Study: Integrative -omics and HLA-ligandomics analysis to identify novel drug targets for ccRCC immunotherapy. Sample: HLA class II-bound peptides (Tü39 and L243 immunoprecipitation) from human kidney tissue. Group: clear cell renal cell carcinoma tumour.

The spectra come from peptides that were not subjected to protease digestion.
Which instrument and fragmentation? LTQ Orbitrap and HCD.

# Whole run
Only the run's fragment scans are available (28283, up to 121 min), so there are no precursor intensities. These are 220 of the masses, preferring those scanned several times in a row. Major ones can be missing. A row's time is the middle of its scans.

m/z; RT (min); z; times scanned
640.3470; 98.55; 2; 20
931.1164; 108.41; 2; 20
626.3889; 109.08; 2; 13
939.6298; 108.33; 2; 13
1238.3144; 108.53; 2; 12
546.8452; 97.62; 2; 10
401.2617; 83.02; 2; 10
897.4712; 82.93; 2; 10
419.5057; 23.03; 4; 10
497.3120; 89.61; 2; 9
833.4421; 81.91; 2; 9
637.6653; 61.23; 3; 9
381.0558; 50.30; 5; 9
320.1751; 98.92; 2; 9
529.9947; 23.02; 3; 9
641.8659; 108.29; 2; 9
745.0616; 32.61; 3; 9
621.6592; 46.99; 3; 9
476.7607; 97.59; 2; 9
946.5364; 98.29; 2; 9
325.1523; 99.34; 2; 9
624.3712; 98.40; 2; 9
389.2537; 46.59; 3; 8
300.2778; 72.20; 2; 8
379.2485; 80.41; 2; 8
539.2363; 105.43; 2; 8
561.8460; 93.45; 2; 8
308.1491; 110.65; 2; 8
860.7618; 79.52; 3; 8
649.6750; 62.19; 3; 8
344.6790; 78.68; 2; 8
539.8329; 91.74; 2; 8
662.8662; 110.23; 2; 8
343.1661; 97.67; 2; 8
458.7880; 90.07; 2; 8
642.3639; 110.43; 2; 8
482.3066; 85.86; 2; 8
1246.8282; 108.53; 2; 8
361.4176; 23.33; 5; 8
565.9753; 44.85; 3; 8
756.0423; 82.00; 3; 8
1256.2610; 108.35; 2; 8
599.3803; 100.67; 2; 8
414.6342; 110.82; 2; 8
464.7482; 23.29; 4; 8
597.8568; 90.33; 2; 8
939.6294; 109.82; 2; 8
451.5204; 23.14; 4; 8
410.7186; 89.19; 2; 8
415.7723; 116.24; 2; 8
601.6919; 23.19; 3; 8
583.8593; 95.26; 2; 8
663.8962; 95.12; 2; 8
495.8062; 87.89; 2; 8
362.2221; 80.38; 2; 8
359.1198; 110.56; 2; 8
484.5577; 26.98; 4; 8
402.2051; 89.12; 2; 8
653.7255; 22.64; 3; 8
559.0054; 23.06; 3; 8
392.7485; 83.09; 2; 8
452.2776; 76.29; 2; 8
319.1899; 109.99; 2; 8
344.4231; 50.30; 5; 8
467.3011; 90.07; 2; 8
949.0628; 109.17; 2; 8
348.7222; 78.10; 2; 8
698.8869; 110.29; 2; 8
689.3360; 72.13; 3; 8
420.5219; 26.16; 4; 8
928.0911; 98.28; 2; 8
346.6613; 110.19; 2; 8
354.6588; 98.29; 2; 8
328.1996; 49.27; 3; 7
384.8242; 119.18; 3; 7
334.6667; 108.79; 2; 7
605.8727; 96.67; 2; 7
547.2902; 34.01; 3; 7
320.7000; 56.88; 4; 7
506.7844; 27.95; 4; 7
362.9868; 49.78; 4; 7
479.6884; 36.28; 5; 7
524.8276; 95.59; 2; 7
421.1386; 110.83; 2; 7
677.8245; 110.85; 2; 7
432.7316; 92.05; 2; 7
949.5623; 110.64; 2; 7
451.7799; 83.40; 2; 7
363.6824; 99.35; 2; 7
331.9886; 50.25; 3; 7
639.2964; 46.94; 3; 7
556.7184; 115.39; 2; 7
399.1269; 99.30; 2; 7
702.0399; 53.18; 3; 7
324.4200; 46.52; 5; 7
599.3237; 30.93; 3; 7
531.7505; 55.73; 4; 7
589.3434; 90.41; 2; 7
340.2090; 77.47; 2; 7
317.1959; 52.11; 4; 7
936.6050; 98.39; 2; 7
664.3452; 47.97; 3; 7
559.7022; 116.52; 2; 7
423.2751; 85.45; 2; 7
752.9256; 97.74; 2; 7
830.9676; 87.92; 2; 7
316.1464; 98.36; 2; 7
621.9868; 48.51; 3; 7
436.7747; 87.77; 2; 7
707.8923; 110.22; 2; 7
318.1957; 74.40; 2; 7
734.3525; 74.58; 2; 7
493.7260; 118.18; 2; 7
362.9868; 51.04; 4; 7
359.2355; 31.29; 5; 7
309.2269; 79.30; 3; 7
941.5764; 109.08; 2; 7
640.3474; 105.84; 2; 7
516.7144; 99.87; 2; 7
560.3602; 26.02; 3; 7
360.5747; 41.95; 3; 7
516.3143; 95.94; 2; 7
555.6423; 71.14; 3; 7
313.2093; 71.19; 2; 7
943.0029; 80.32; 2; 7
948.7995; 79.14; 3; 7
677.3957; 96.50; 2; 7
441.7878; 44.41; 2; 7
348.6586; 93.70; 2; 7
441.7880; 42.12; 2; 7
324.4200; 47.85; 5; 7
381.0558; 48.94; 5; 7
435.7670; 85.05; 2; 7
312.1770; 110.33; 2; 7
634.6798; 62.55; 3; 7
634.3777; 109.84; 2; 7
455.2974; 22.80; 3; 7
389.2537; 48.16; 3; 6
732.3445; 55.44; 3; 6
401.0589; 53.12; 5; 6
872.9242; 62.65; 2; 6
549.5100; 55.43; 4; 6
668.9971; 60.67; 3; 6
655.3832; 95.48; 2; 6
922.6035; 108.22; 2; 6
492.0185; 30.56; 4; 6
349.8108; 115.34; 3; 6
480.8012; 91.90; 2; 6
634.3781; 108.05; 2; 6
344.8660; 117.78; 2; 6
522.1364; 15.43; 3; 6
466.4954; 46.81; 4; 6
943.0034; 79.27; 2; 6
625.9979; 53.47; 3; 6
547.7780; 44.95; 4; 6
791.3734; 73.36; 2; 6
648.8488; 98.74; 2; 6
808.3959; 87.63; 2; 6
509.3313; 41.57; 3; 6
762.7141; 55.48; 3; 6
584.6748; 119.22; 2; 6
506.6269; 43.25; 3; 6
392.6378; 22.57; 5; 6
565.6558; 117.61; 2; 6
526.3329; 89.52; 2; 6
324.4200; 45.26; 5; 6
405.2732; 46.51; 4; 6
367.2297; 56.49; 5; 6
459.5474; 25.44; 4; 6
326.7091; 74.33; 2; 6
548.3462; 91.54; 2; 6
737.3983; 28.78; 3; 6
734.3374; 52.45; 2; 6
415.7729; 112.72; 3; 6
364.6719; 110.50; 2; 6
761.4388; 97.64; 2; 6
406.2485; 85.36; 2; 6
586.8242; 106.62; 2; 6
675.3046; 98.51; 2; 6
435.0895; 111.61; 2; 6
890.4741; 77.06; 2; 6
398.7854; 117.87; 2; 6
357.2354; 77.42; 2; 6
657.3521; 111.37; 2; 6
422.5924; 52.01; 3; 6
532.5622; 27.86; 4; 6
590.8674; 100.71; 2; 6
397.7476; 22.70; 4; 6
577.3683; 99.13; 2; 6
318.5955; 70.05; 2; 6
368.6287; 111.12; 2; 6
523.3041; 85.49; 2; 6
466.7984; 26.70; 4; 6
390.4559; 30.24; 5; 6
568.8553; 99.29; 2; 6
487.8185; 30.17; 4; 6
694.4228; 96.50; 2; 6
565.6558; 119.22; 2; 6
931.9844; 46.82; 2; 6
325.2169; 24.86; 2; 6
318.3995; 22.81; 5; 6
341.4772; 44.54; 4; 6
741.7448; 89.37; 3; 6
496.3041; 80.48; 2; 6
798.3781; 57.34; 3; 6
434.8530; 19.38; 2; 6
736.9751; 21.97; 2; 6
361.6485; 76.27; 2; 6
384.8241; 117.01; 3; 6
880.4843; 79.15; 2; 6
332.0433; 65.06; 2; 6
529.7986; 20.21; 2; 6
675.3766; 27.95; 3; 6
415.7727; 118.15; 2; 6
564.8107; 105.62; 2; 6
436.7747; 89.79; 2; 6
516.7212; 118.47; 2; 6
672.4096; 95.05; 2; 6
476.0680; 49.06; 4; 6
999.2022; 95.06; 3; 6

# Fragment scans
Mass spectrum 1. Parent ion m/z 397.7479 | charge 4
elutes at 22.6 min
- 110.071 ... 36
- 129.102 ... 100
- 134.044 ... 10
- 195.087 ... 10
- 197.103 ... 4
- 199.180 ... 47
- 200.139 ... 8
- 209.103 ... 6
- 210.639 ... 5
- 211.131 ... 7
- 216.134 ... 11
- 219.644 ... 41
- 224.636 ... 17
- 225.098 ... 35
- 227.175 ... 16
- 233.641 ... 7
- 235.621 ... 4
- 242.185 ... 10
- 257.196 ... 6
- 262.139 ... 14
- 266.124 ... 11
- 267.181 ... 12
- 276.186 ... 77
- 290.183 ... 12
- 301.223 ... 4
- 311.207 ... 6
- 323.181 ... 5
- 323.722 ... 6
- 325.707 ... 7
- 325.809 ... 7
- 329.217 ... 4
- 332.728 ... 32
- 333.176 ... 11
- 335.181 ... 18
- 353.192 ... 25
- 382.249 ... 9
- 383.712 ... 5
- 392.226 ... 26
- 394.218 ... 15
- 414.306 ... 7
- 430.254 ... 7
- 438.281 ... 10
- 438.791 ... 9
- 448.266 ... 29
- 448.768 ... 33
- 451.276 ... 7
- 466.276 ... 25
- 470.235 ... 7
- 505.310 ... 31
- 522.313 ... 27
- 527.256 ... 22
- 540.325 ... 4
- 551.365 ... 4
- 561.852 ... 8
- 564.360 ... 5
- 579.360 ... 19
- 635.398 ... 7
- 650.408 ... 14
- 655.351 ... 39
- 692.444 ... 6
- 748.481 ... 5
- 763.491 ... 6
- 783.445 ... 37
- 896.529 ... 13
Explained peaks: 134.044 (y1 +D), 262.139 (y2 +K), 333.176 (y3 +A), 470.235 (y4 +H), 235.621 (y4^2+), 527.256 (y5 +G), 655.351 (y6 +K), 783.445 (y7 +K), 392.226 (y7^2+), 896.529 (y8 +I), 448.768 (y8^2+), 505.310 (y9^2+ +I), 561.852 (y10^2+ +I), 225.098 (b2 +HS), 353.192 (b3 +K), 466.276 (b4 +I), 233.641 (b4^2+), 579.360 (b5 +I), 290.183 (b5^2+), 692.444 (b6 +I), 383.712 (y7-17^2+), 335.181 (b3-18), 448.266 (b4-18), 224.636 (b4-18^2+), 551.365 (b10-17^2+), 197.103 (a2), 438.281 (a4), 195.087 (internal-GH), 199.180 (internal-II-28), 200.139 (internal-AK), 209.103 (internal-HA), 216.134 (internal-SK), 227.175 (internal-II), 242.185 (internal-KI), 257.196 (internal-KK), 266.124 (internal-GHA), 311.207 (internal-SKI-18), 323.181 (internal-KGH), 329.217 (internal-SKI), 394.218 (internal-KGHA), 451.276 (internal-KKGH), 110.071 (immonium H)
Suggested sequence: HSKIIIIKKGHAKD
Confidence: firm

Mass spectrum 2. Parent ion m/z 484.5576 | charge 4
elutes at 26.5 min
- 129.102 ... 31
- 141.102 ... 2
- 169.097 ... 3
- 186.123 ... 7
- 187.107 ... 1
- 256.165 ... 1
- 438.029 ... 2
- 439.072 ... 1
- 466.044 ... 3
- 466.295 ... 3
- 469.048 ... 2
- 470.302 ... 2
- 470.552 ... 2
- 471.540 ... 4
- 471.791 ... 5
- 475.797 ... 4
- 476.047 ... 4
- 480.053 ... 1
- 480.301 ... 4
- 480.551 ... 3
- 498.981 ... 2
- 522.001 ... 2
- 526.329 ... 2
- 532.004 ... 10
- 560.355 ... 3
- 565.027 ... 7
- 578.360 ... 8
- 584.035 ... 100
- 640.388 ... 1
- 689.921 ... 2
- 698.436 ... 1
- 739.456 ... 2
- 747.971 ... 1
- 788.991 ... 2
Explained peaks: 187.107 (y2 +PA), 698.436 (y12^2+), 747.971 (y13^2+ +V), 498.981 (y13^3+), 532.004 (y14^3+ +V), 565.027 (y15^3+ +V), 584.035 (y16^3+ +G), 470.302 (y17^4+ +K), 186.123 (b2 +GK), 640.388 (y11-17^2+), 689.921 (y12-17^2+), 739.456 (y13-17^2+), 788.991 (y14-17^2+), 169.097 (b2-17), 480.053 (prec-18^4+), 480.301 (prec-17^4+), 256.165 (internal-GVV), 470.552 (y17^4+ M+1), 480.551 (prec-17^4+ M+1)
Suggested sequence: GKGVVVVIKRRSGQRKPA
Confidence: good

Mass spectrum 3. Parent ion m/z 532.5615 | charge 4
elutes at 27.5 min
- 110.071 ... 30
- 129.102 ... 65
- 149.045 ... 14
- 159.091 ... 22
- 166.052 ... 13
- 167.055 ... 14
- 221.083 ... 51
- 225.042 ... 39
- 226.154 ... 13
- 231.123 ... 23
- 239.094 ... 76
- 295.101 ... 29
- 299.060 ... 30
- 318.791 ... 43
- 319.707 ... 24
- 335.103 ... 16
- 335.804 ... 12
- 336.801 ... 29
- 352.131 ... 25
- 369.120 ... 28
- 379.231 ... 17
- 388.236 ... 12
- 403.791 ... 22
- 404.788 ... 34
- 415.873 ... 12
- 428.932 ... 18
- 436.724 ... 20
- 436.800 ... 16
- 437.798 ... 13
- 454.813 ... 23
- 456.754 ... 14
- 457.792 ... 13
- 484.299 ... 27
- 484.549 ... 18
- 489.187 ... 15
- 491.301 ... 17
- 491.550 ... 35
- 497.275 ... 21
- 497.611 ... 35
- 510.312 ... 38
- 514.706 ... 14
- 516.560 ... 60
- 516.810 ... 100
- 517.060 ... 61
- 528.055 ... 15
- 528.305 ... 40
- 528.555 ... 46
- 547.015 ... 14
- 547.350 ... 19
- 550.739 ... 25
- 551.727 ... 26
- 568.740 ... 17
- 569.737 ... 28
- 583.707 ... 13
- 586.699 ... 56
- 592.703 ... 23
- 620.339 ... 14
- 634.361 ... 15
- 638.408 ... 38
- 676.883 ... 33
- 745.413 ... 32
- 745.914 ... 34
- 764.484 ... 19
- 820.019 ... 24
Explained peaks: 166.052 (y1 +M[Oxidation]), 352.131 (y2 +W), 489.187 (y3 +H), 620.339 (y10^2+), 676.883 (y11^2+ +L), 745.413 (y12^2+ +H), 497.275 (y12^3+), 510.312 (b5), 638.408 (b6 +K), 319.707 (b6^2+), 388.236 (b7^2+ +H), 820.019 (b15^2+), 547.015 (b15^3+), 592.703 (b16^3+ +H), 379.231 (b7-18^2+), 516.560 (prec-64^4+), 528.055 (prec-18^4+), 528.305 (prec-17^4+), 110.071 (immonium H), 159.091 (immonium W), 497.611 (y12^3+ M+1), 516.810 (prec-64^4+ M+1), 517.060 (prec-64^4+ M+2), 528.555 (prec-17^4+ M+1), 547.350 (b15^3+ M+1), 745.914 (y12^2+ M+1)
Suggested sequence: ARGPKKHLKRVAAPKHWM[Oxidation]
Confidence: good

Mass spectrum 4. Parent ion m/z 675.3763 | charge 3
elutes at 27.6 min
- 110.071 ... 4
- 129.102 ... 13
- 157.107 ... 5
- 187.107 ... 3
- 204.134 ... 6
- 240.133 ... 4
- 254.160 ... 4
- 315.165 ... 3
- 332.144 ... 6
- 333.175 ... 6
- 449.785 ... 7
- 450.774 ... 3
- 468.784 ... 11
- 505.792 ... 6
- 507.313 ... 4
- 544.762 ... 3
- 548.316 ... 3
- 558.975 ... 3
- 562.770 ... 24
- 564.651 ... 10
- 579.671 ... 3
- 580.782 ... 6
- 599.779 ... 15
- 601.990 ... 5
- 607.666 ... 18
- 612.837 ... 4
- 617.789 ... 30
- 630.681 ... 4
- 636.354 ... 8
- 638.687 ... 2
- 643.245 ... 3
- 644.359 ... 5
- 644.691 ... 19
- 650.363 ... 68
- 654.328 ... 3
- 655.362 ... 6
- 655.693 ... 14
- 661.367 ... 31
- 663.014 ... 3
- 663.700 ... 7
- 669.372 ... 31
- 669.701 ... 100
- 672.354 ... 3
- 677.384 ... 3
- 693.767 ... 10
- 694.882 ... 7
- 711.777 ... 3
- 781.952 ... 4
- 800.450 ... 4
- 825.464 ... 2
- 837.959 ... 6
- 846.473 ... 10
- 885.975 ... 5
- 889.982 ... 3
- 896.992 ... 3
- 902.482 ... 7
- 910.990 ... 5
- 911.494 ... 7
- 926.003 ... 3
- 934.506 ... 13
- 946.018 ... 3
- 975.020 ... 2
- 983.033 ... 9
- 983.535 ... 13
Explained peaks: 204.134 (y2 +KG), 333.175 (y3 +E), 672.354 (y6 +PLE), 800.450 (y7 +K), 694.882 (y11^2+), 885.975 (y14^2+ +PRE), 934.506 (y15^2+ +P), 254.160 (b2 +RP), 507.313 (b4 +PR), 636.354 (b5 +E), 548.316 (b8^2+ +RRF), 612.837 (b9^2+ +E), 781.952 (b12^2+ +KPL), 846.473 (b13^2+ +E), 910.990 (b14^2+ +E), 187.107 (y2-17), 315.165 (y3-18), 837.959 (b13-17^2+), 902.482 (b14-17^2+), 669.372 (prec-18^3+), 669.701 (prec-17^3+), 911.494 (b14^2+ M+1)
Suggested sequence: RPPRERRFEKPLEEKG
Confidence: firm

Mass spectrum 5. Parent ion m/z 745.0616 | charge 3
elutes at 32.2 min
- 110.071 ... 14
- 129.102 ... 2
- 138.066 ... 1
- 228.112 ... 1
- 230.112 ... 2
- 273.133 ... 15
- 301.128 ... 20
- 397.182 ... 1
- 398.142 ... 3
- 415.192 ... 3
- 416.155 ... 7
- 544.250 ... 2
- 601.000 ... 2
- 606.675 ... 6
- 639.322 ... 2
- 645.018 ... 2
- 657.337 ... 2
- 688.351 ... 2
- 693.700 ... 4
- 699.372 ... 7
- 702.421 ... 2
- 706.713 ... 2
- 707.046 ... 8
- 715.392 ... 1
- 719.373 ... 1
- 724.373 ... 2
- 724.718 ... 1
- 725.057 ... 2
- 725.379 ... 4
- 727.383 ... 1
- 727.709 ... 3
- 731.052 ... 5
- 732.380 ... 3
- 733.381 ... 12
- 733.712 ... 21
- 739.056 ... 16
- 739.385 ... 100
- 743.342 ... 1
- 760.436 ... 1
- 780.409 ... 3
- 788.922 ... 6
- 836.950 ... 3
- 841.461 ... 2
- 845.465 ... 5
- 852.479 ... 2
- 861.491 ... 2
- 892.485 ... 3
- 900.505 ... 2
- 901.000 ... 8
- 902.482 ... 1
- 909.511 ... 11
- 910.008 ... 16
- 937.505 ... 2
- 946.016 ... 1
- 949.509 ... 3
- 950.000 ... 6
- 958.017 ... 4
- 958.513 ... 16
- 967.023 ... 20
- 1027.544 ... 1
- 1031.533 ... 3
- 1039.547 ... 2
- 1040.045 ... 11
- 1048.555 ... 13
Explained peaks: 230.112 (y2 +PN), 415.192 (y4 +QG), 743.342 (y7 +GRD), 732.380 (y13^2+), 788.922 (y14^2+ +L), 845.465 (y15^2+ +I), 909.511 (y16^2+ +K), 606.675 (y16^3+), 967.023 (y17^2+ +D), 645.018 (y17^3+), 1048.555 (y18^2+ +Y), 699.372 (y18^3+), 301.128 (b2 +HY), 416.155 (b3 +D), 544.250 (b4 +K), 657.337 (b5 +I), 841.461 (b7 +LA), 852.479 (b14^2+), 397.182 (y4-18), 688.351 (y12-17^2+), 780.409 (y14-17^2+), 836.950 (y15-17^2+), 900.505 (y16-18^2+), 958.017 (y17-18^2+), 958.513 (y17-17^2+), 1039.547 (y18-18^2+), 1040.045 (y18-17^2+), 398.142 (b3-18), 639.322 (b5-18), 273.133 (a2), 739.056 (prec-18^3+), 739.385 (prec-17^3+), 110.071 (immonium H), 910.008 (y16^2+ M+1)
Suggested sequence: HYDKILAHSRIRGRDQGPN
Confidence: firm

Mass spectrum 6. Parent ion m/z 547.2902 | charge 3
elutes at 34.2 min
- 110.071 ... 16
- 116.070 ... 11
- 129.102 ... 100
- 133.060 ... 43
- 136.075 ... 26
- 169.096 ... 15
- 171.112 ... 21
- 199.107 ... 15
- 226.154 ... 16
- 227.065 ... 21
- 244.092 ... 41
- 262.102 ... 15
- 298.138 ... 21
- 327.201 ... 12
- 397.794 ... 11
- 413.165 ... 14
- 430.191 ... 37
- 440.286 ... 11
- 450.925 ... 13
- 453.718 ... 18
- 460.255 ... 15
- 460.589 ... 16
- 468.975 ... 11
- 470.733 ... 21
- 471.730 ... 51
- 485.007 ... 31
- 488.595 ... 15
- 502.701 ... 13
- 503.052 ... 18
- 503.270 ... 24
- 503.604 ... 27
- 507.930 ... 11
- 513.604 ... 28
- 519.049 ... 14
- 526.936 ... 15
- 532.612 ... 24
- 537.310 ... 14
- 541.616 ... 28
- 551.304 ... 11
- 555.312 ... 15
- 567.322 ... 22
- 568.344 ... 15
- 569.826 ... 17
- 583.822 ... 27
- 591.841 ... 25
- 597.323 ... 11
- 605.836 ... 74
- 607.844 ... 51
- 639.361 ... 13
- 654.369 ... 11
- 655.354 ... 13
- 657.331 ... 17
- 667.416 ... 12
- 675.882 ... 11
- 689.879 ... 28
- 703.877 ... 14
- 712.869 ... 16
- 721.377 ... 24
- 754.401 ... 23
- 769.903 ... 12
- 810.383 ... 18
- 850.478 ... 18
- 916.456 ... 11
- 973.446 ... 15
Explained peaks: 133.060 (y1 +N), 262.102 (y2 +E), 430.191 (y4 +PA), 810.383 (y7 +SRH), 973.446 (y8 +Y), 657.331 (y11^2+ +IQV), 721.377 (y12^2+ +K), 769.903 (y13^2+ +P), 513.604 (y13^3+), 199.107 (b2 +TP), 327.201 (b3 +K), 440.286 (b4 +I), 568.344 (b5 +Q), 667.416 (b6 +V), 537.310 (b9^2+ +YSR), 605.836 (b10^2+ +H), 654.369 (b11^2+ +P), 689.879 (b12^2+ +A), 754.401 (b13^2+ +E), 244.092 (y2-18), 413.165 (y4-17), 712.869 (y12-17^2+), 597.323 (b10-17^2+), 171.112 (a2), 541.616 (prec-17^3+), 169.096 (internal-PA), 226.154 (internal-PK), 298.138 (internal-PAE), 110.071 (immonium H), 136.075 (immonium Y)
Suggested sequence: TPKIQVYSRHPAEN
Confidence: firm

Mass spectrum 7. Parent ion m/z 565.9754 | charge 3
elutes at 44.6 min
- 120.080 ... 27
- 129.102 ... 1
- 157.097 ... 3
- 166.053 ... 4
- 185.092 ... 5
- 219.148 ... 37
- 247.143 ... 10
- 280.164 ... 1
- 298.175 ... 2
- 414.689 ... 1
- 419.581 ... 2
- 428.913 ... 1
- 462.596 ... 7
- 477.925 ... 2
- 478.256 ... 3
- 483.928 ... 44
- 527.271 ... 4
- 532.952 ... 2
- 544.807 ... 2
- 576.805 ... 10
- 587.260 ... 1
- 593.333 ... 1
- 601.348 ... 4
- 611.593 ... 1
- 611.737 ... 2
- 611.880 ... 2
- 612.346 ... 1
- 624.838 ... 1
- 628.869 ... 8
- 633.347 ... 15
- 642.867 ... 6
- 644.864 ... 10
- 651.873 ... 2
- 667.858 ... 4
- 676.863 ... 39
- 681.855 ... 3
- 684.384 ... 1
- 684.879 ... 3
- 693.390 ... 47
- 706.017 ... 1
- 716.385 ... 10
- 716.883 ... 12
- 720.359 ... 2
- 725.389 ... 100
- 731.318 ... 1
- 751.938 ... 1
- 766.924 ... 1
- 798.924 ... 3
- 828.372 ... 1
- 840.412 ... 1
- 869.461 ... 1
Explained peaks: 166.053 (y1 +M[Oxidation]), 587.260 (y5), 840.412 (y7 +PR), 527.271 (y9^2+ +GR), 576.805 (y10^2+ +V), 633.347 (y11^2+ +I), 676.863 (y12^2+ +S), 725.389 (y13^2+ +P), 483.928 (y13^3+), 798.924 (y14^2+ +F), 532.952 (y14^3+), 247.143 (b2 +VF), 544.807 (y10-64^2+), 601.348 (y11-64^2+), 624.838 (y11-17^2+), 644.864 (y12-64^2+), 667.858 (y12-18^2+), 693.390 (y13-64^2+), 716.385 (y13-18^2+), 716.883 (y13-17^2+), 766.924 (y14-64^2+), 219.148 (a2), 129.102 (internal-VG-28), 157.097 (internal-VG), 185.092 (internal-PS), 280.164 (internal-PSI-18), 298.175 (internal-PSI), 120.080 (immonium F)
Suggested sequence: VFPSIVGRPRHQGVM[Oxidation]
Confidence: firm

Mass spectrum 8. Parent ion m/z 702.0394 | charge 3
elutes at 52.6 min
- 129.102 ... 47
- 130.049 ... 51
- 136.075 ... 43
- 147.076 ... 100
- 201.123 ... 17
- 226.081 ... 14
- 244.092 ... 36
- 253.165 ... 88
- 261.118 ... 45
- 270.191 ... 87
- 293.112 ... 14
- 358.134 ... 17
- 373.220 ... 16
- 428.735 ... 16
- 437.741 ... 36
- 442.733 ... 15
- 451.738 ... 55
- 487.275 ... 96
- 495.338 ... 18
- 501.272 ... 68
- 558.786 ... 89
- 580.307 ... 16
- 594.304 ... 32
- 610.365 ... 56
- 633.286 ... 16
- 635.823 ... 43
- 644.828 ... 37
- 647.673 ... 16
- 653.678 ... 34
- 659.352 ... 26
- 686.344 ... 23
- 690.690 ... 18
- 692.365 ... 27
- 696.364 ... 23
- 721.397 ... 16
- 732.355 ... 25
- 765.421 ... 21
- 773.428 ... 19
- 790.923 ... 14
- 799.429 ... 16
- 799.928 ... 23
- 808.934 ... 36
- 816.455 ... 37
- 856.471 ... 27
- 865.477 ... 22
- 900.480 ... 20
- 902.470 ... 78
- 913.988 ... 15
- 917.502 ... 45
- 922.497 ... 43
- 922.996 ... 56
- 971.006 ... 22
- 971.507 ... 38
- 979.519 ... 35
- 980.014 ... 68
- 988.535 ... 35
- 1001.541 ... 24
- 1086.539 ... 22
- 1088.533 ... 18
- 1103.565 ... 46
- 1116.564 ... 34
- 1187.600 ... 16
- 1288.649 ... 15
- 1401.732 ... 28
Explained peaks: 147.076 (y1 +Q), 261.118 (y2 +N), 816.455 (y7), 917.502 (y8 +T), 988.535 (y9 +A), 1103.565 (y10 +D), 270.191 (b2 +LR), 495.338 (b4 +PK), 610.365 (b5 +D), 773.428 (b6 +Y), 902.470 (b7 +E), 451.738 (b7^2+), 1001.541 (b8 +V), 501.272 (b8^2+), 1116.564 (b9 +D), 558.786 (b9^2+), 1187.600 (b10 +A), 594.304 (b10^2+), 1288.649 (b11 +T), 644.828 (b11^2+), 1401.732 (b12 +L), 765.421 (b13^2+ +K), 808.934 (b14^2+ +S), 865.477 (b15^2+ +L), 922.497 (b16^2+ +N), 979.519 (b17^2+ +N), 130.049 (y1-17), 244.092 (y2-17), 358.134 (y3-17), 686.344 (y6-17), 799.429 (y7-17), 900.480 (y8-17), 971.507 (y9-17), 1086.539 (y10-17), 253.165 (b2-17), 442.733 (b7-18^2+), 635.823 (b11-18^2+), 692.365 (b12-18^2+), 799.928 (b14-18^2+), 856.471 (b15-18^2+), 913.988 (b16-17^2+), 971.006 (b17-17^2+), 696.364 (prec-17^3+), 201.123 (internal-SL), 293.112 (internal-YE), 633.286 (internal-PKDYE), 732.355 (internal-PKDYEV), 136.075 (immonium Y), 922.996 (b16^2+ M+1), 980.014 (b17^2+ M+1)
Suggested sequence: LRPKDYEVDATLKSLNNQ
Confidence: firm

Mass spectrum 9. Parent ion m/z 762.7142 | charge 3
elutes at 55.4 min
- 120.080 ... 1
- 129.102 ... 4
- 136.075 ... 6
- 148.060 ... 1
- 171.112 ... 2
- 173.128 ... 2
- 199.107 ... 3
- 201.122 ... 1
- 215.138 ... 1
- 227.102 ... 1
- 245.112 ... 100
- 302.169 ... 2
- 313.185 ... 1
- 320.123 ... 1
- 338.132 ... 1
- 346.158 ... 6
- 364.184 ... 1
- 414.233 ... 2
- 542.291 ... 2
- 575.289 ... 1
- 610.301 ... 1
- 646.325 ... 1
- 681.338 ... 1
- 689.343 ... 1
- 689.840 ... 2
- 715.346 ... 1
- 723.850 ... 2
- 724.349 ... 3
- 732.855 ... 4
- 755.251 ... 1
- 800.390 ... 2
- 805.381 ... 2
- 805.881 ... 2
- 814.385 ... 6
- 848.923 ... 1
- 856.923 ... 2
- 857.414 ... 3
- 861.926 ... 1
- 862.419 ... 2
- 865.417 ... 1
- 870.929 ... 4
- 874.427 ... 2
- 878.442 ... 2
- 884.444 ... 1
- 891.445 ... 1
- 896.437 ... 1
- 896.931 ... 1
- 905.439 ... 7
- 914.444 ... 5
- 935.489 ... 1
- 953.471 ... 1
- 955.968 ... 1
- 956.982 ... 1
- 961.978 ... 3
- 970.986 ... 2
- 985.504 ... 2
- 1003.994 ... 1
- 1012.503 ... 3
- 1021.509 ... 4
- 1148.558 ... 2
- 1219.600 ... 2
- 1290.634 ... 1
Explained peaks: 148.060 (y1 +E), 245.112 (y2 +P), 346.158 (y3 +T), 199.107 (b2 +TP), 414.233 (b4 +SK), 542.291 (b5 +Q), 857.414 (b8 +SNN), 985.504 (b9 +K), 1148.558 (b10 +Y), 1219.600 (b11 +A), 610.301 (b11^2+), 1290.634 (b12 +A), 689.343 (b13^2+ +S), 732.855 (b14^2+ +S), 814.385 (b15^2+ +Y), 870.929 (b16^2+ +L), 914.444 (b17^2+ +S), 970.986 (b18^2+ +L), 1021.509 (b19^2+ +T), 227.102 (y2-18), 891.445 (y8-18), 723.850 (b14-18^2+), 805.381 (b15-18^2+), 861.926 (b16-18^2+), 862.419 (b16-17^2+), 905.439 (b17-18^2+), 961.978 (b18-18^2+), 1012.503 (b19-18^2+), 171.112 (a2), 173.128 (internal-LS-28), 201.122 (internal-LS), 215.138 (internal-LT), 302.169 (internal-SLT), 313.185 (internal-PSK), 320.123 (internal-SSY-18), 338.132 (internal-SSY), 364.184 (internal-SYL), 136.075 (immonium Y), 689.840 (b13^2+ M+1), 724.349 (b14-18^2+ M+1), 805.881 (b15-18^2+ M+1)
Suggested sequence: TPSKQSNNKYAASSYLSLTPE
Confidence: firm

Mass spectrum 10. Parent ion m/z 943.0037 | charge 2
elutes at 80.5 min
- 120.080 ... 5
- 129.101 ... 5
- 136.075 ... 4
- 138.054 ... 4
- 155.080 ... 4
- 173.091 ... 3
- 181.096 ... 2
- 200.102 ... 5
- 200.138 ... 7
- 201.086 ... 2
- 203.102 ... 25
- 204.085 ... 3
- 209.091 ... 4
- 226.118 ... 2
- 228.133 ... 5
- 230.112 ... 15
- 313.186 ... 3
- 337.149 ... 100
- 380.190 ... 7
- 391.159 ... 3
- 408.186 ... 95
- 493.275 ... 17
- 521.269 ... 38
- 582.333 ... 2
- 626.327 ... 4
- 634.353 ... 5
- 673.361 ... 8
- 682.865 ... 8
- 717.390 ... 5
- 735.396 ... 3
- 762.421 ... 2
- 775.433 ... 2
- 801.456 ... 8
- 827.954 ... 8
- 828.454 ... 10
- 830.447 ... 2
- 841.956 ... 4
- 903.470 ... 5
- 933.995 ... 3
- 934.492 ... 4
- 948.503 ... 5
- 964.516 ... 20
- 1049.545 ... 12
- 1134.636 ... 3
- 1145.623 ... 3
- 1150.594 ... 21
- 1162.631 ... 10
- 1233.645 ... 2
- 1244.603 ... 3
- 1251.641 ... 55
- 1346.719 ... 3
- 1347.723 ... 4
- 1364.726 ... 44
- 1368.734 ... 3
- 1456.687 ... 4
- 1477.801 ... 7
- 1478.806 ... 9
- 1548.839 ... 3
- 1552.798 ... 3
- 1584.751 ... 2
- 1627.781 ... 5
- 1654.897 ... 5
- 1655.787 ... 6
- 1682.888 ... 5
Explained peaks: 203.102 (y2 +PS), 673.361 (y7), 801.456 (y8 +K), 964.516 (y9 +Y), 1150.594 (y10 +W), 1251.641 (y11 +T), 626.327 (y11^2+), 1364.726 (y12 +I), 682.865 (y12^2+), 1477.801 (y13 +I), 1548.839 (y14 +A), 209.091 (b2 +[Gln->pyro-Glu]-QP), 337.149 (b3 +Q), 408.186 (b4 +A), 521.269 (b5 +I), 634.353 (b6 +I), 735.396 (b7 +T), 1368.734 (b11), 1682.888 (b15), 841.956 (b15^2+), 1346.719 (y12-18), 830.447 (y15-17^2+), 391.159 (b4-17), 717.390 (b7-18), 903.470 (b8-18), 181.096 (a2), 380.190 (a4), 493.275 (a5), 1654.897 (a15), 933.995 (prec-18^2+), 934.492 (prec-17^2+), 200.102 (internal-QA), 226.118 (internal-PQ), 313.186 (internal-QAI), 136.075 (immonium Y), 1347.723 (y12-18 M+1), 1478.806 (y13 M+1)
Suggested sequence: [Gln->pyro-Glu]-QPQAIITWYKRGGSLPS
Confidence: firm

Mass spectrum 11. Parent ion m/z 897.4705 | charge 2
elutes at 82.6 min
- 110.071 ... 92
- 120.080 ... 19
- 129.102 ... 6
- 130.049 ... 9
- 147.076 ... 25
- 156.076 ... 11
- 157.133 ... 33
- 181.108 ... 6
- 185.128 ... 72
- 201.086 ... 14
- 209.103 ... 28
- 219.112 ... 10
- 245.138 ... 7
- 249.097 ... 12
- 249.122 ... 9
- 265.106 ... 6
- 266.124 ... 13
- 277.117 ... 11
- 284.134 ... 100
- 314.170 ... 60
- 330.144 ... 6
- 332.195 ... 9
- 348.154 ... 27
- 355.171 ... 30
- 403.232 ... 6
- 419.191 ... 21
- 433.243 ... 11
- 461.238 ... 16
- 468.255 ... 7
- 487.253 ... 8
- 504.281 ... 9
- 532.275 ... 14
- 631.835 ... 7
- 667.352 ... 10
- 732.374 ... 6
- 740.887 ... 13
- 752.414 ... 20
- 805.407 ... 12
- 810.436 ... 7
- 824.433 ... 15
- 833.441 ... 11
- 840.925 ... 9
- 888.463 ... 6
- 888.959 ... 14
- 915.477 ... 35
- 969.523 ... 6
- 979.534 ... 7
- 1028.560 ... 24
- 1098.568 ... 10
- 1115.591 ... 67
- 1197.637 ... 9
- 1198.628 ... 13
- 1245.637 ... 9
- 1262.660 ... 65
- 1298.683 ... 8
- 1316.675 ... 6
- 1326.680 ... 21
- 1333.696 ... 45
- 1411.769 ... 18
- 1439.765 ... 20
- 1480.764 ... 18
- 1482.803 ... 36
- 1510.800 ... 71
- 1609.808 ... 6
Explained peaks: 147.076 (y1 +Q), 284.134 (y2 +H), 355.171 (y3 +A), 468.255 (y4 +L), 752.414 (y6 +RQ), 915.477 (y7 +Y), 1028.560 (y8 +L), 1115.591 (y9 +S), 1262.660 (y10 +F), 631.835 (y10^2+), 1333.696 (y11 +A), 667.352 (y11^2+), 1480.764 (y12 +F), 740.887 (y12^2+), 1609.808 (y13 +E), 805.407 (y13^2+), 840.925 (y14^2+ +A), 185.128 (b2 +LA), 314.170 (b3 +E), 461.238 (b4 +F), 532.275 (b5 +A), 1198.628 (b10), 1326.680 (b11 +Q), 1439.765 (b12 +L), 1510.800 (b13 +A), 824.433 (b14^2+ +H), 130.049 (y1-17), 266.124 (y2-18), 1098.568 (y9-17), 1245.637 (y10-17), 1316.675 (y11-17), 732.374 (y12-17^2+), 157.133 (a2), 433.243 (a4), 504.281 (a5), 1298.683 (a11), 1411.769 (a12), 1482.803 (a13), 888.463 (prec-18^2+), 888.959 (prec-17^2+), 181.108 (internal-AH-28), 201.086 (internal-AE), 209.103 (internal-AH), 219.112 (internal-FA), 249.122 (internal-EF-28), 277.117 (internal-EF), 330.144 (internal-AEF-18), 348.154 (internal-AEF), 419.191 (internal-AEFA), 110.071 (immonium H), 120.080 (immonium F)
Suggested sequence: LAEFAFSLYRQLAHQ
Confidence: firm

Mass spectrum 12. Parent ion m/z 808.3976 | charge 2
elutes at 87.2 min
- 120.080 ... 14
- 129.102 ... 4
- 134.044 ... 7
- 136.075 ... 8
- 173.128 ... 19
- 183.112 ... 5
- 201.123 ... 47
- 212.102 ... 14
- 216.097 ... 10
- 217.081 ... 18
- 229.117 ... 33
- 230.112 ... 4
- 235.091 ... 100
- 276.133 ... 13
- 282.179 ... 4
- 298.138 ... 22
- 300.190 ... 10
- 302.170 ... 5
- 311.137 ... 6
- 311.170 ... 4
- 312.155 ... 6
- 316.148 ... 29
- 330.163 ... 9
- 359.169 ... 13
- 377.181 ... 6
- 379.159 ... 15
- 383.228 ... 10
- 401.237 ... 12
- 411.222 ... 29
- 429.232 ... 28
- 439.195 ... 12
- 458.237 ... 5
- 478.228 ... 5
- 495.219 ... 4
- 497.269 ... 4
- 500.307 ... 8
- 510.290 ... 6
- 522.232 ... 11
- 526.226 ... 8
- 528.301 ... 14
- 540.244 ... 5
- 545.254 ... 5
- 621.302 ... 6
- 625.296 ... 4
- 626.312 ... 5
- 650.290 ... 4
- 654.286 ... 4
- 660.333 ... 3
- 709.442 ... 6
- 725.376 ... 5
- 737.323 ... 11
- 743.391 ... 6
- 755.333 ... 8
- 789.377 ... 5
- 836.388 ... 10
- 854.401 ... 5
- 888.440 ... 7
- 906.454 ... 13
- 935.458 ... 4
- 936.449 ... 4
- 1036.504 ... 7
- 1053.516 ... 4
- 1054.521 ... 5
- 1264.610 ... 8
Explained peaks: 134.044 (y1 +D), 235.091 (y2 +T), 229.117 (b2 +VE), 316.148 (b3 +S), 429.232 (b4 +L), 528.301 (b5 +V), 743.391 (b7 +SQ), 906.454 (b8 +Y), 1053.516 (b9 +F), 217.081 (y2-18), 545.254 (y5-18), 298.138 (b3-18), 411.222 (b4-18), 510.290 (b5-18), 725.376 (b7-18), 888.440 (b8-18), 1264.610 (b11-18), 201.123 (a2), 401.237 (a4), 500.307 (a5), 212.102 (internal-QT-18), 216.097 (internal-SQ), 230.112 (internal-QT), 276.133 (internal-FQ), 282.179 (internal-SLV-18), 300.190 (internal-SLV), 302.170 (internal-TVT), 311.137 (internal-YF), 312.155 (internal-ESL-18), 330.163 (internal-ESL), 359.169 (internal-FQT-18), 377.181 (internal-FQT), 379.159 (internal-SQY), 439.195 (internal-QYF), 478.228 (internal-VSQY), 526.226 (internal-SQYF), 540.244 (internal-YFQT), 120.080 (immonium F), 136.075 (immonium Y), 1054.521 (b9 M+1)
Suggested sequence: VESLVSQYFQTVTD
Confidence: firm

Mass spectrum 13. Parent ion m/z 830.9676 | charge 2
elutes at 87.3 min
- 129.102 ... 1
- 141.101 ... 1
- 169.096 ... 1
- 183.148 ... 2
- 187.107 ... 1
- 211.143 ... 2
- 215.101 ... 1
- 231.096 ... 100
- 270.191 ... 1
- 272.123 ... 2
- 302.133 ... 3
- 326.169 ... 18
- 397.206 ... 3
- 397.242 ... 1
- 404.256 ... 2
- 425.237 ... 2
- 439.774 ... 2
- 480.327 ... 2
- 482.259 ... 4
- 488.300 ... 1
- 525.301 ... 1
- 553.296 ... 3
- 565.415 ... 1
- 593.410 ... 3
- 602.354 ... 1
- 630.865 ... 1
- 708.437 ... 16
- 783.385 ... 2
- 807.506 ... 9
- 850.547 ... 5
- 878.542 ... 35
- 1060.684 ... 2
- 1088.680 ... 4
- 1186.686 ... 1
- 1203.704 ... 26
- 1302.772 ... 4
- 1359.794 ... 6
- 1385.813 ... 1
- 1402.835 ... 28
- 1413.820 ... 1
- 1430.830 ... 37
Explained peaks: 231.096 (y2 +PD), 302.133 (y3 +A), 783.385 (y8), 270.191 (b2 +RL), 480.327 (b4 +PI), 593.410 (b5 +I), 708.437 (b6 +D), 807.506 (b7 +V), 878.542 (b8 +A), 439.774 (b8^2+), 488.300 (b9^2+ +P), 1088.680 (b10 +L), 1203.704 (b11 +D), 602.354 (b11^2+), 1302.772 (b12 +V), 1359.794 (b13 +G), 1430.830 (b14 +A), 1186.686 (b11-17), 565.415 (a5), 850.547 (a8), 1060.684 (a10), 1402.835 (a14), 141.101 (internal-AP-28), 169.096 (internal-AP), 183.148 (internal-LP-28), 187.107 (internal-DV-28), 211.143 (internal-LP), 215.101 (internal-DV), 272.123 (internal-DVG), 326.169 (internal-PLD), 397.206 (internal-APLD), 425.237 (internal-PLDV), 482.259 (internal-PLDVG), 553.296 (internal-PLDVGA)
Suggested sequence: RLPIIDVAPLDVGAPD
Confidence: firm

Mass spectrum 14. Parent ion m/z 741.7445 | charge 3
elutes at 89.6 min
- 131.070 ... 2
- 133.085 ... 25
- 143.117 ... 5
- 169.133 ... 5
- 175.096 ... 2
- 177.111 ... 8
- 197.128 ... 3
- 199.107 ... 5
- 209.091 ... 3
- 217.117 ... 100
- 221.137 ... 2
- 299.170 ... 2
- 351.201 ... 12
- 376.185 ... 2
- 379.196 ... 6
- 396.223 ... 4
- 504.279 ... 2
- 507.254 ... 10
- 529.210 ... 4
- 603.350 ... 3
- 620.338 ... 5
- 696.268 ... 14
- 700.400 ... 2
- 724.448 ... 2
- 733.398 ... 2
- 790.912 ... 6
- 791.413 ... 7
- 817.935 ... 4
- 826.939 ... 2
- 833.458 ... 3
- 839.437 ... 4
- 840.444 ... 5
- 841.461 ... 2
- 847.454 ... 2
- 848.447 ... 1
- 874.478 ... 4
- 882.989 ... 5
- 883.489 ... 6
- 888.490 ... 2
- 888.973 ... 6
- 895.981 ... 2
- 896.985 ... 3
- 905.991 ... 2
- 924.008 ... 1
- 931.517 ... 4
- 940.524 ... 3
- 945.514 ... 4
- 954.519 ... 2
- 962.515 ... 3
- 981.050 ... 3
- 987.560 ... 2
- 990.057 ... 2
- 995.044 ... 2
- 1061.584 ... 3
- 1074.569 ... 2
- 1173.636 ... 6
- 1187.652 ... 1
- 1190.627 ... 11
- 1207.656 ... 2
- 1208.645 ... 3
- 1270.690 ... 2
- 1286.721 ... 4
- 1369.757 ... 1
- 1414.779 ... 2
Explained peaks: 217.117 (y2 +PT), 700.400 (y12^2+), 1208.645 (b10), 905.991 (b15^2+), 954.519 (b16^2+ +P), 841.461 (y14-17^2+), 990.057 (y17-18^2+), 209.091 (b2-18), 379.196 (b4-18), 507.254 (b5-18), 620.338 (b6-18), 962.515 (b8-18), 1061.584 (b9-18), 1190.627 (b10-18), 733.398 (b12-18^2+), 790.912 (b13-18^2+), 847.454 (b14-18^2+), 896.985 (b15-18^2+), 945.514 (b16-18^2+), 995.044 (b17-18^2+), 199.107 (a2), 169.133 (internal-VP-28), 197.128 (internal-VP), 299.170 (internal-GLQ), 376.185 (internal-FDL), 396.223 (internal-PGLQ), 504.279 (internal-VEKF), 791.413 (b13-18^2+ M+1)
Suggested sequence: EPGLQIWRVEKFDLVPVPT
Confidence: good

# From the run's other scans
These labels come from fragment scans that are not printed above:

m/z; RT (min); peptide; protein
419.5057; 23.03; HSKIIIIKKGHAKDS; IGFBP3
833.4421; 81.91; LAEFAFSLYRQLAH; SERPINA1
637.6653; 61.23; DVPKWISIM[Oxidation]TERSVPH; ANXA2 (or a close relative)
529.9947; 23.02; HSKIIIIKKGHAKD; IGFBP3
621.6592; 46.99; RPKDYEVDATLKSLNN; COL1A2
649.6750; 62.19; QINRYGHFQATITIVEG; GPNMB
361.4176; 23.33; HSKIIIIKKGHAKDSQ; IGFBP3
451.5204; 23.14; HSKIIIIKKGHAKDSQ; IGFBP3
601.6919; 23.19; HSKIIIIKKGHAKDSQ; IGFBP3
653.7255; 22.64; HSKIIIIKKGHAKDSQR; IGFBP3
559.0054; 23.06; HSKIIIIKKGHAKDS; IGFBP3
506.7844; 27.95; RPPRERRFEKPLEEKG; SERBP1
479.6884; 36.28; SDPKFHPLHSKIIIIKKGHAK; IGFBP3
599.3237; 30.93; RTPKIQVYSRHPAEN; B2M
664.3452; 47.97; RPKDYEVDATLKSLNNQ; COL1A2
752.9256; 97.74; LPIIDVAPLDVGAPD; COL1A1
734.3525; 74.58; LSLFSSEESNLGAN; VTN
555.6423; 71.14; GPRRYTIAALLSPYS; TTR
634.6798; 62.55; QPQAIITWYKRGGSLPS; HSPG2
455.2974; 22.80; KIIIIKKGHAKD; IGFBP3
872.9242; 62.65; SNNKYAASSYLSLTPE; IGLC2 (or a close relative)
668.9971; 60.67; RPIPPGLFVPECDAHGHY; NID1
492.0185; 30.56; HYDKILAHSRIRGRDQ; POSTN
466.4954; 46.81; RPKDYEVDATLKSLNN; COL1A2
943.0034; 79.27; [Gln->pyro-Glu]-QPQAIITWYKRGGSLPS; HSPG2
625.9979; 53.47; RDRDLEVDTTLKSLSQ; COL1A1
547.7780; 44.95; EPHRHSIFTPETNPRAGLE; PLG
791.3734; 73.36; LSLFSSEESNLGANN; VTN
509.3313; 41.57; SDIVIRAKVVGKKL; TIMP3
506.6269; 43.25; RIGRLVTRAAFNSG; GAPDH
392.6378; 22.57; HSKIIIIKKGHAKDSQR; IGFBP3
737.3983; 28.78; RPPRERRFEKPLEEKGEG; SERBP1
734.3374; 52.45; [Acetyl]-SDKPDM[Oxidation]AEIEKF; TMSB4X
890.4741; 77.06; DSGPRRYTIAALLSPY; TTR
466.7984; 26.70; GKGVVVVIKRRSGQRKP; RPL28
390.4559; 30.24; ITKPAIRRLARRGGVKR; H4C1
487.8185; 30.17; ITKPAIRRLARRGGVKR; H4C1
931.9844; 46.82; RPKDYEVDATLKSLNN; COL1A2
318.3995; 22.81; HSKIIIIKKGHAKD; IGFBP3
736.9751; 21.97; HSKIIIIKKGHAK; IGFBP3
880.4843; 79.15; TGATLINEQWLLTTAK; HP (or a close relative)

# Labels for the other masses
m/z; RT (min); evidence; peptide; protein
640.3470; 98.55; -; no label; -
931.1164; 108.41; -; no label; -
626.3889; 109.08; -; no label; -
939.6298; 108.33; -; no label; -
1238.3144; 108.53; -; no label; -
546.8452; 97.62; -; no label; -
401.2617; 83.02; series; probably a PEG-type polymer or detergent, in a series with steps of C2H4O; -
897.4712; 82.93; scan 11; LAEFAFSLYRQLAHQ; SERPINA1
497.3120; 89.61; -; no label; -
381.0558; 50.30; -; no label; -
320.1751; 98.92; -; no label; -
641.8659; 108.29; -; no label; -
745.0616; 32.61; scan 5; HYDKILAHSRIRGRDQGPN; POSTN
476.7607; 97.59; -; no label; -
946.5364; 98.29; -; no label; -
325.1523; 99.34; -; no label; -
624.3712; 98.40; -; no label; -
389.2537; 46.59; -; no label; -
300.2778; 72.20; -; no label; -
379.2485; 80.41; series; probably a PEG-type polymer or detergent, in a series with steps of C2H4O; -
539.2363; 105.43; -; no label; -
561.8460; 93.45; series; probably a PEG-type polymer or detergent, in a series with steps of C2H4O; -
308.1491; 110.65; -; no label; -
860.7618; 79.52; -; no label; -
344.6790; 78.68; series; probably a PEG-type polymer or detergent, in a series with steps of C2H4O; -
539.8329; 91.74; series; probably a PEG-type polymer or detergent, in a series with steps of C2H4O; -
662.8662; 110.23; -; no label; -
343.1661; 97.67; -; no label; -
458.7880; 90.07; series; probably a PEG-type polymer or detergent, in a series with steps of C2H4O; -
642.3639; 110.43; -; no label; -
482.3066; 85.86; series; probably a PEG-type polymer or detergent, in a series with steps of C2H4O; -
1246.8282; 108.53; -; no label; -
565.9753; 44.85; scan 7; VFPSIVGRPRHQGVM[Oxidation]; ACTG1 (or a close relative)
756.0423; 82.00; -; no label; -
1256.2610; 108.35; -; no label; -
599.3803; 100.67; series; probably a PEG-type polymer or detergent, in a series with steps of C2H4O; -
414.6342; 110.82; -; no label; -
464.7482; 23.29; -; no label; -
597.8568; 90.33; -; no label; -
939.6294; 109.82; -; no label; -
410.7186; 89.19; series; probably a PEG-type polymer or detergent, in a series with steps of C2H4O; -
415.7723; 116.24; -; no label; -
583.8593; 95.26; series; probably a PEG-type polymer or detergent, in a series with steps of C2H4O; -
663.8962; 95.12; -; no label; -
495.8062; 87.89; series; probably a PEG-type polymer or detergent, in a series with steps of C2H4O; -
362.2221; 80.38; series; probably a PEG-type polymer or detergent, in a series with steps of C2H4O; -
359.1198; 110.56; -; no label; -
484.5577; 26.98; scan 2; GKGVVVVIKRRSGQRKPA; RPL28
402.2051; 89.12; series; probably a PEG-type polymer or detergent, in a series with steps of C2H4O; -
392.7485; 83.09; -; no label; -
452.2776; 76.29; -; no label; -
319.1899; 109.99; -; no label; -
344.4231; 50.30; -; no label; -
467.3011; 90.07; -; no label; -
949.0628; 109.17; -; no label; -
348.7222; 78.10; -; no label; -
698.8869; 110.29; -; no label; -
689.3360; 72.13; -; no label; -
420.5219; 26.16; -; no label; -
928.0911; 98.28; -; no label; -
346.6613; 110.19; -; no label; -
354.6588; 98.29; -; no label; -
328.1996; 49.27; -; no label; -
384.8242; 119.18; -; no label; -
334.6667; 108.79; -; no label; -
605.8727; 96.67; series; probably a PEG-type polymer or detergent, in a series with steps of C2H4O; -
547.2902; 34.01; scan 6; TPKIQVYSRHPAEN; B2M
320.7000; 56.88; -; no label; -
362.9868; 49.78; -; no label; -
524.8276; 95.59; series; probably a PEG-type polymer or detergent, in a series with steps of C2H4O; -
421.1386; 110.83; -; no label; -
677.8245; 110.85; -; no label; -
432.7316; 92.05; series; probably a PEG-type polymer or detergent, in a series with steps of C2H4O; -
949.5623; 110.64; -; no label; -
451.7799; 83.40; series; probably a PEG-type polymer or detergent, in a series with steps of C2H4O; -
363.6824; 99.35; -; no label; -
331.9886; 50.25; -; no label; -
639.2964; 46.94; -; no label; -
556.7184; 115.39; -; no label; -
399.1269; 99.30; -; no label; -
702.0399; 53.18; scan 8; LRPKDYEVDATLKSLNNQ; COL1A2
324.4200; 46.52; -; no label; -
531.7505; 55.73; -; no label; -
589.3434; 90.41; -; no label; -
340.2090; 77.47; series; probably a PEG-type polymer or detergent, in a series with steps of C2H4O; -
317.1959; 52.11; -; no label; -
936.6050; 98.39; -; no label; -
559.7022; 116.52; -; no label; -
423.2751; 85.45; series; probably a PEG-type polymer or detergent, in a series with steps of C2H4O; -
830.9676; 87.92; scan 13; RLPIIDVAPLDVGAPD; COL1A1
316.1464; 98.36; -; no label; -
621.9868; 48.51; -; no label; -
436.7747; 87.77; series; probably a PEG-type polymer or detergent, in a series with steps of C2H4O; -
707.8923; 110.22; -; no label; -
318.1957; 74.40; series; probably a PEG-type polymer or detergent, in a series with steps of C2H4O; -
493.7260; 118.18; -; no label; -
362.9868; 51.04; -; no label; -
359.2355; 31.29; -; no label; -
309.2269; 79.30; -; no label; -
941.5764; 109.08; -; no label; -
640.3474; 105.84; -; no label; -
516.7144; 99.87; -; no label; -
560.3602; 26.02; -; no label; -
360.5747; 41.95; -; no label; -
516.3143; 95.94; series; probably a PEG-type polymer or detergent, in a series with steps of C2H4O; -
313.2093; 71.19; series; probably a PEG-type polymer or detergent, in a series with steps of C2H4O; -
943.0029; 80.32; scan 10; [Gln->pyro-Glu]-QPQAIITWYKRGGSLPS; HSPG2
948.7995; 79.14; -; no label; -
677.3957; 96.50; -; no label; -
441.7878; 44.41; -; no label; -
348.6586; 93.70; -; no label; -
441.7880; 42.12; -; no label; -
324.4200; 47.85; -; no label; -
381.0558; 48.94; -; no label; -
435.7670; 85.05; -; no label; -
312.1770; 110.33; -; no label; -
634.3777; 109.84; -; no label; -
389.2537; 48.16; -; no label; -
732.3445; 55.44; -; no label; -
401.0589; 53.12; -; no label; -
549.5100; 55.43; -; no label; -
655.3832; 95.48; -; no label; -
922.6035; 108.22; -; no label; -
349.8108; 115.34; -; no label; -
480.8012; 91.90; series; probably a PEG-type polymer or detergent, in a series with steps of C2H4O; -
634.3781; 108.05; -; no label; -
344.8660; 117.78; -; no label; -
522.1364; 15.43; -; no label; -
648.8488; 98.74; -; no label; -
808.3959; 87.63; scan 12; VESLVSQYFQTVTD; APOA2
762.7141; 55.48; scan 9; TPSKQSNNKYAASSYLSLTPE; IGLC2 (or a close relative)
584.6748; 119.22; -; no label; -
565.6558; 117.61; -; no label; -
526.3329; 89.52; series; probably a PEG-type polymer or detergent, in a series with steps of C2H4O; -
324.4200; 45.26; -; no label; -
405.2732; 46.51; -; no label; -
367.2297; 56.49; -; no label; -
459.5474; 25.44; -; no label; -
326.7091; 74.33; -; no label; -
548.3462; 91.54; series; probably a PEG-type polymer or detergent, in a series with steps of C2H4O; -
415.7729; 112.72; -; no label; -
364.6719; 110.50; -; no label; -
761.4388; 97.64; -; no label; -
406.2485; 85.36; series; probably a PEG-type polymer or detergent, in a series with steps of C2H4O; -
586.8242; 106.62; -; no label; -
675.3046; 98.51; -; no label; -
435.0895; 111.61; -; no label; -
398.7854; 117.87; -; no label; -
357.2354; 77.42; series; probably a PEG-type polymer or detergent, in a series with steps of C2H4O; -
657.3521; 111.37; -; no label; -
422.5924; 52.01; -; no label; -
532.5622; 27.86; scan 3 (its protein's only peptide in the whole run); ARGPKKHLKRVAAPKHWM[Oxidation]; RPS4X (or a close relative) (rests on one peptide)
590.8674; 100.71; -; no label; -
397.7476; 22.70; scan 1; HSKIIIIKKGHAKD; IGFBP3
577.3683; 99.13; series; probably a PEG-type polymer or detergent, in a series with steps of C2H4O; -
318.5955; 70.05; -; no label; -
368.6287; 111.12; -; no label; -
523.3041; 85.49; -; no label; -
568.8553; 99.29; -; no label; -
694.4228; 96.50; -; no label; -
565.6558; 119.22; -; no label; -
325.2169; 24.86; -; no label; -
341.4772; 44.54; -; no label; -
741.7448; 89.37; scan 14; EPGLQIWRVEKFDLVPVPT; GSN
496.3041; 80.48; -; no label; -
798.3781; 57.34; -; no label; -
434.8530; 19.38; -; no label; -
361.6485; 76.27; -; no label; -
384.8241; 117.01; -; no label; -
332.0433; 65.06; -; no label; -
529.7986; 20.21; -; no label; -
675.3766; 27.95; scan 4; RPPRERRFEKPLEEKG; SERBP1
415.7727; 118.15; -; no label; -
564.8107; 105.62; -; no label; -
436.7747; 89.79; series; probably a PEG-type polymer or detergent, in a series with steps of C2H4O; -
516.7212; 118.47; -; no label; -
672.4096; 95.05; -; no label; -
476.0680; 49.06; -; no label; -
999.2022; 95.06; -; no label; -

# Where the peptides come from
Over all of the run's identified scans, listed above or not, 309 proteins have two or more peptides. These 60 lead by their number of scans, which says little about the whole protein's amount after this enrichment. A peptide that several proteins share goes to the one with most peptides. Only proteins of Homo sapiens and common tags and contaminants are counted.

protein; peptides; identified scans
Insulin-like growth factor-binding protein 3 (IGFBP3, P17936); 26; 216
Beta-2-microglobulin (B2M, P61769); 40; 208
Basement membrane-specific heparan sulfate proteoglycan core protein (HSPG2, P98160); 71; 172
Collagen alpha-2(I) chain (COL1A2, P08123); 31; 154
Hemoglobin subunit alpha (HBA1, P69905); 50; 125
Gelsolin (GSN, P06396); 48; 113
Collagen alpha-1(I) chain (COL1A1, P02452); 31; 93
Actin, cytoplasmic 2 (ACTG1, P63261) (or a close relative); 28; 85
Plasminogen (PLG, P00747); 21; 85
Nidogen-1 (NID1, P14543); 27; 77
Amyloid-beta precursor protein (APP, P05067); 10; 74
Thymosin beta-4 (TMSB4X, P62328); 20; 73
Transthyretin (TTR, P02766); 24; 65
Elongation factor 1-alpha 1 (EEF1A1, P68104) (or a close relative); 32; 63
HLA class I histocompatibility antigen, C alpha chain (HLA-C, P10321); 31; 62
Transmembrane glycoprotein NMB (GPNMB, Q14956); 11; 62
Alpha-1-antitrypsin (SERPINA1, P01009); 9; 61
Annexin A2 (ANXA2, P07355); 13; 54
Albumin (ALB, P02768); 25; 51
Complement C3 (C3, P01024); 26; 49
Hemoglobin subunit beta (HBB, P68871); 20; 49
HLA class I histocompatibility antigen, A alpha chain (HLA-A, P04439); 21; 48
Glyceraldehyde-3-phosphate dehydrogenase (GAPDH, P04406); 14; 47
Prothymosin alpha (PTMA, P06454); 14; 47
Carboxypeptidase E (CPE, P16870); 15; 44
Apolipoprotein A-II (APOA2, P02652); 17; 40
Myosin light polypeptide 6 (MYL6, P60660); 6; 39
Periostin (POSTN, Q15063); 7; 37
Immunoglobulin lambda constant 2 (IGLC2, P0DOY2) (or a close relative); 12; 34
Lysosomal-associated transmembrane protein 5 (LAPTM5, Q13571); 11; 34
Cytosol aminopeptidase (LAP3, P28838); 9; 34
Vimentin (VIM, P08670); 18; 33
Alpha-2-HS-glycoprotein (AHSG, P02765); 7; 33
Filamin-A (FLNA, P21333); 17; 32
Haptoglobin (HP, P00738) (or a close relative); 11; 32
Fibrinogen alpha chain (FGA, P02671); 14; 31
Serum amyloid P-component (APCS, P02743); 11; 30
Large ribosomal subunit protein eL28 (RPL28, P46779); 7; 30
Dipeptidyl peptidase 1 (CTSC, P53634); 9; 28
Laminin subunit alpha-4 (LAMA4, Q16363); 13; 27
Vitronectin (VTN, P04004); 8; 27
Alpha-actinin-1 (ACTN1, P12814); 7; 27
Probable serine carboxypeptidase CPVL (CPVL, Q9H3G5); 10; 26
Fibronectin (FN1, P02751); 18; 25
Metalloproteinase inhibitor 3 (TIMP3, P35625); 6; 25
SERPINE1 mRNA-binding protein 1 (SERBP1, Q8NC51); 4; 25
Thymosin beta-10 (TMSB10, P63313); 15; 24
Histone H2B type 1-C/E/F/G/I (H2BC4, P62807) (or a close relative); 12; 24
Heat shock cognate 71 kDa protein (HSPA8, P11142); 15; 23
Phosphoglycerate kinase 1 (PGK1, P00558); 11; 23
Antithrombin-III (SERPINC1, P01008); 7; 23
NEDD4 family-interacting protein 1 (NDFIP1, Q9BT67); 7; 23
Fibrinogen gamma chain (FGG, P02679); 10; 22
Alpha-1B-glycoprotein (A1BG, P04217); 9; 22
Cathepsin S (CTSS, P25774); 11; 21
Podocalyxin (PODXL, O00592); 10; 21
Alpha-enolase (ENO1, P06733); 10; 21
Collagen alpha-1(XVIII) chain (COL18A1, P39060); 7; 21
Disintegrin and metalloproteinase domain-containing protein 10 (ADAM10, O14672); 13; 20
Cysteine-rich protein 2 (CRIP2, P52943); 11; 20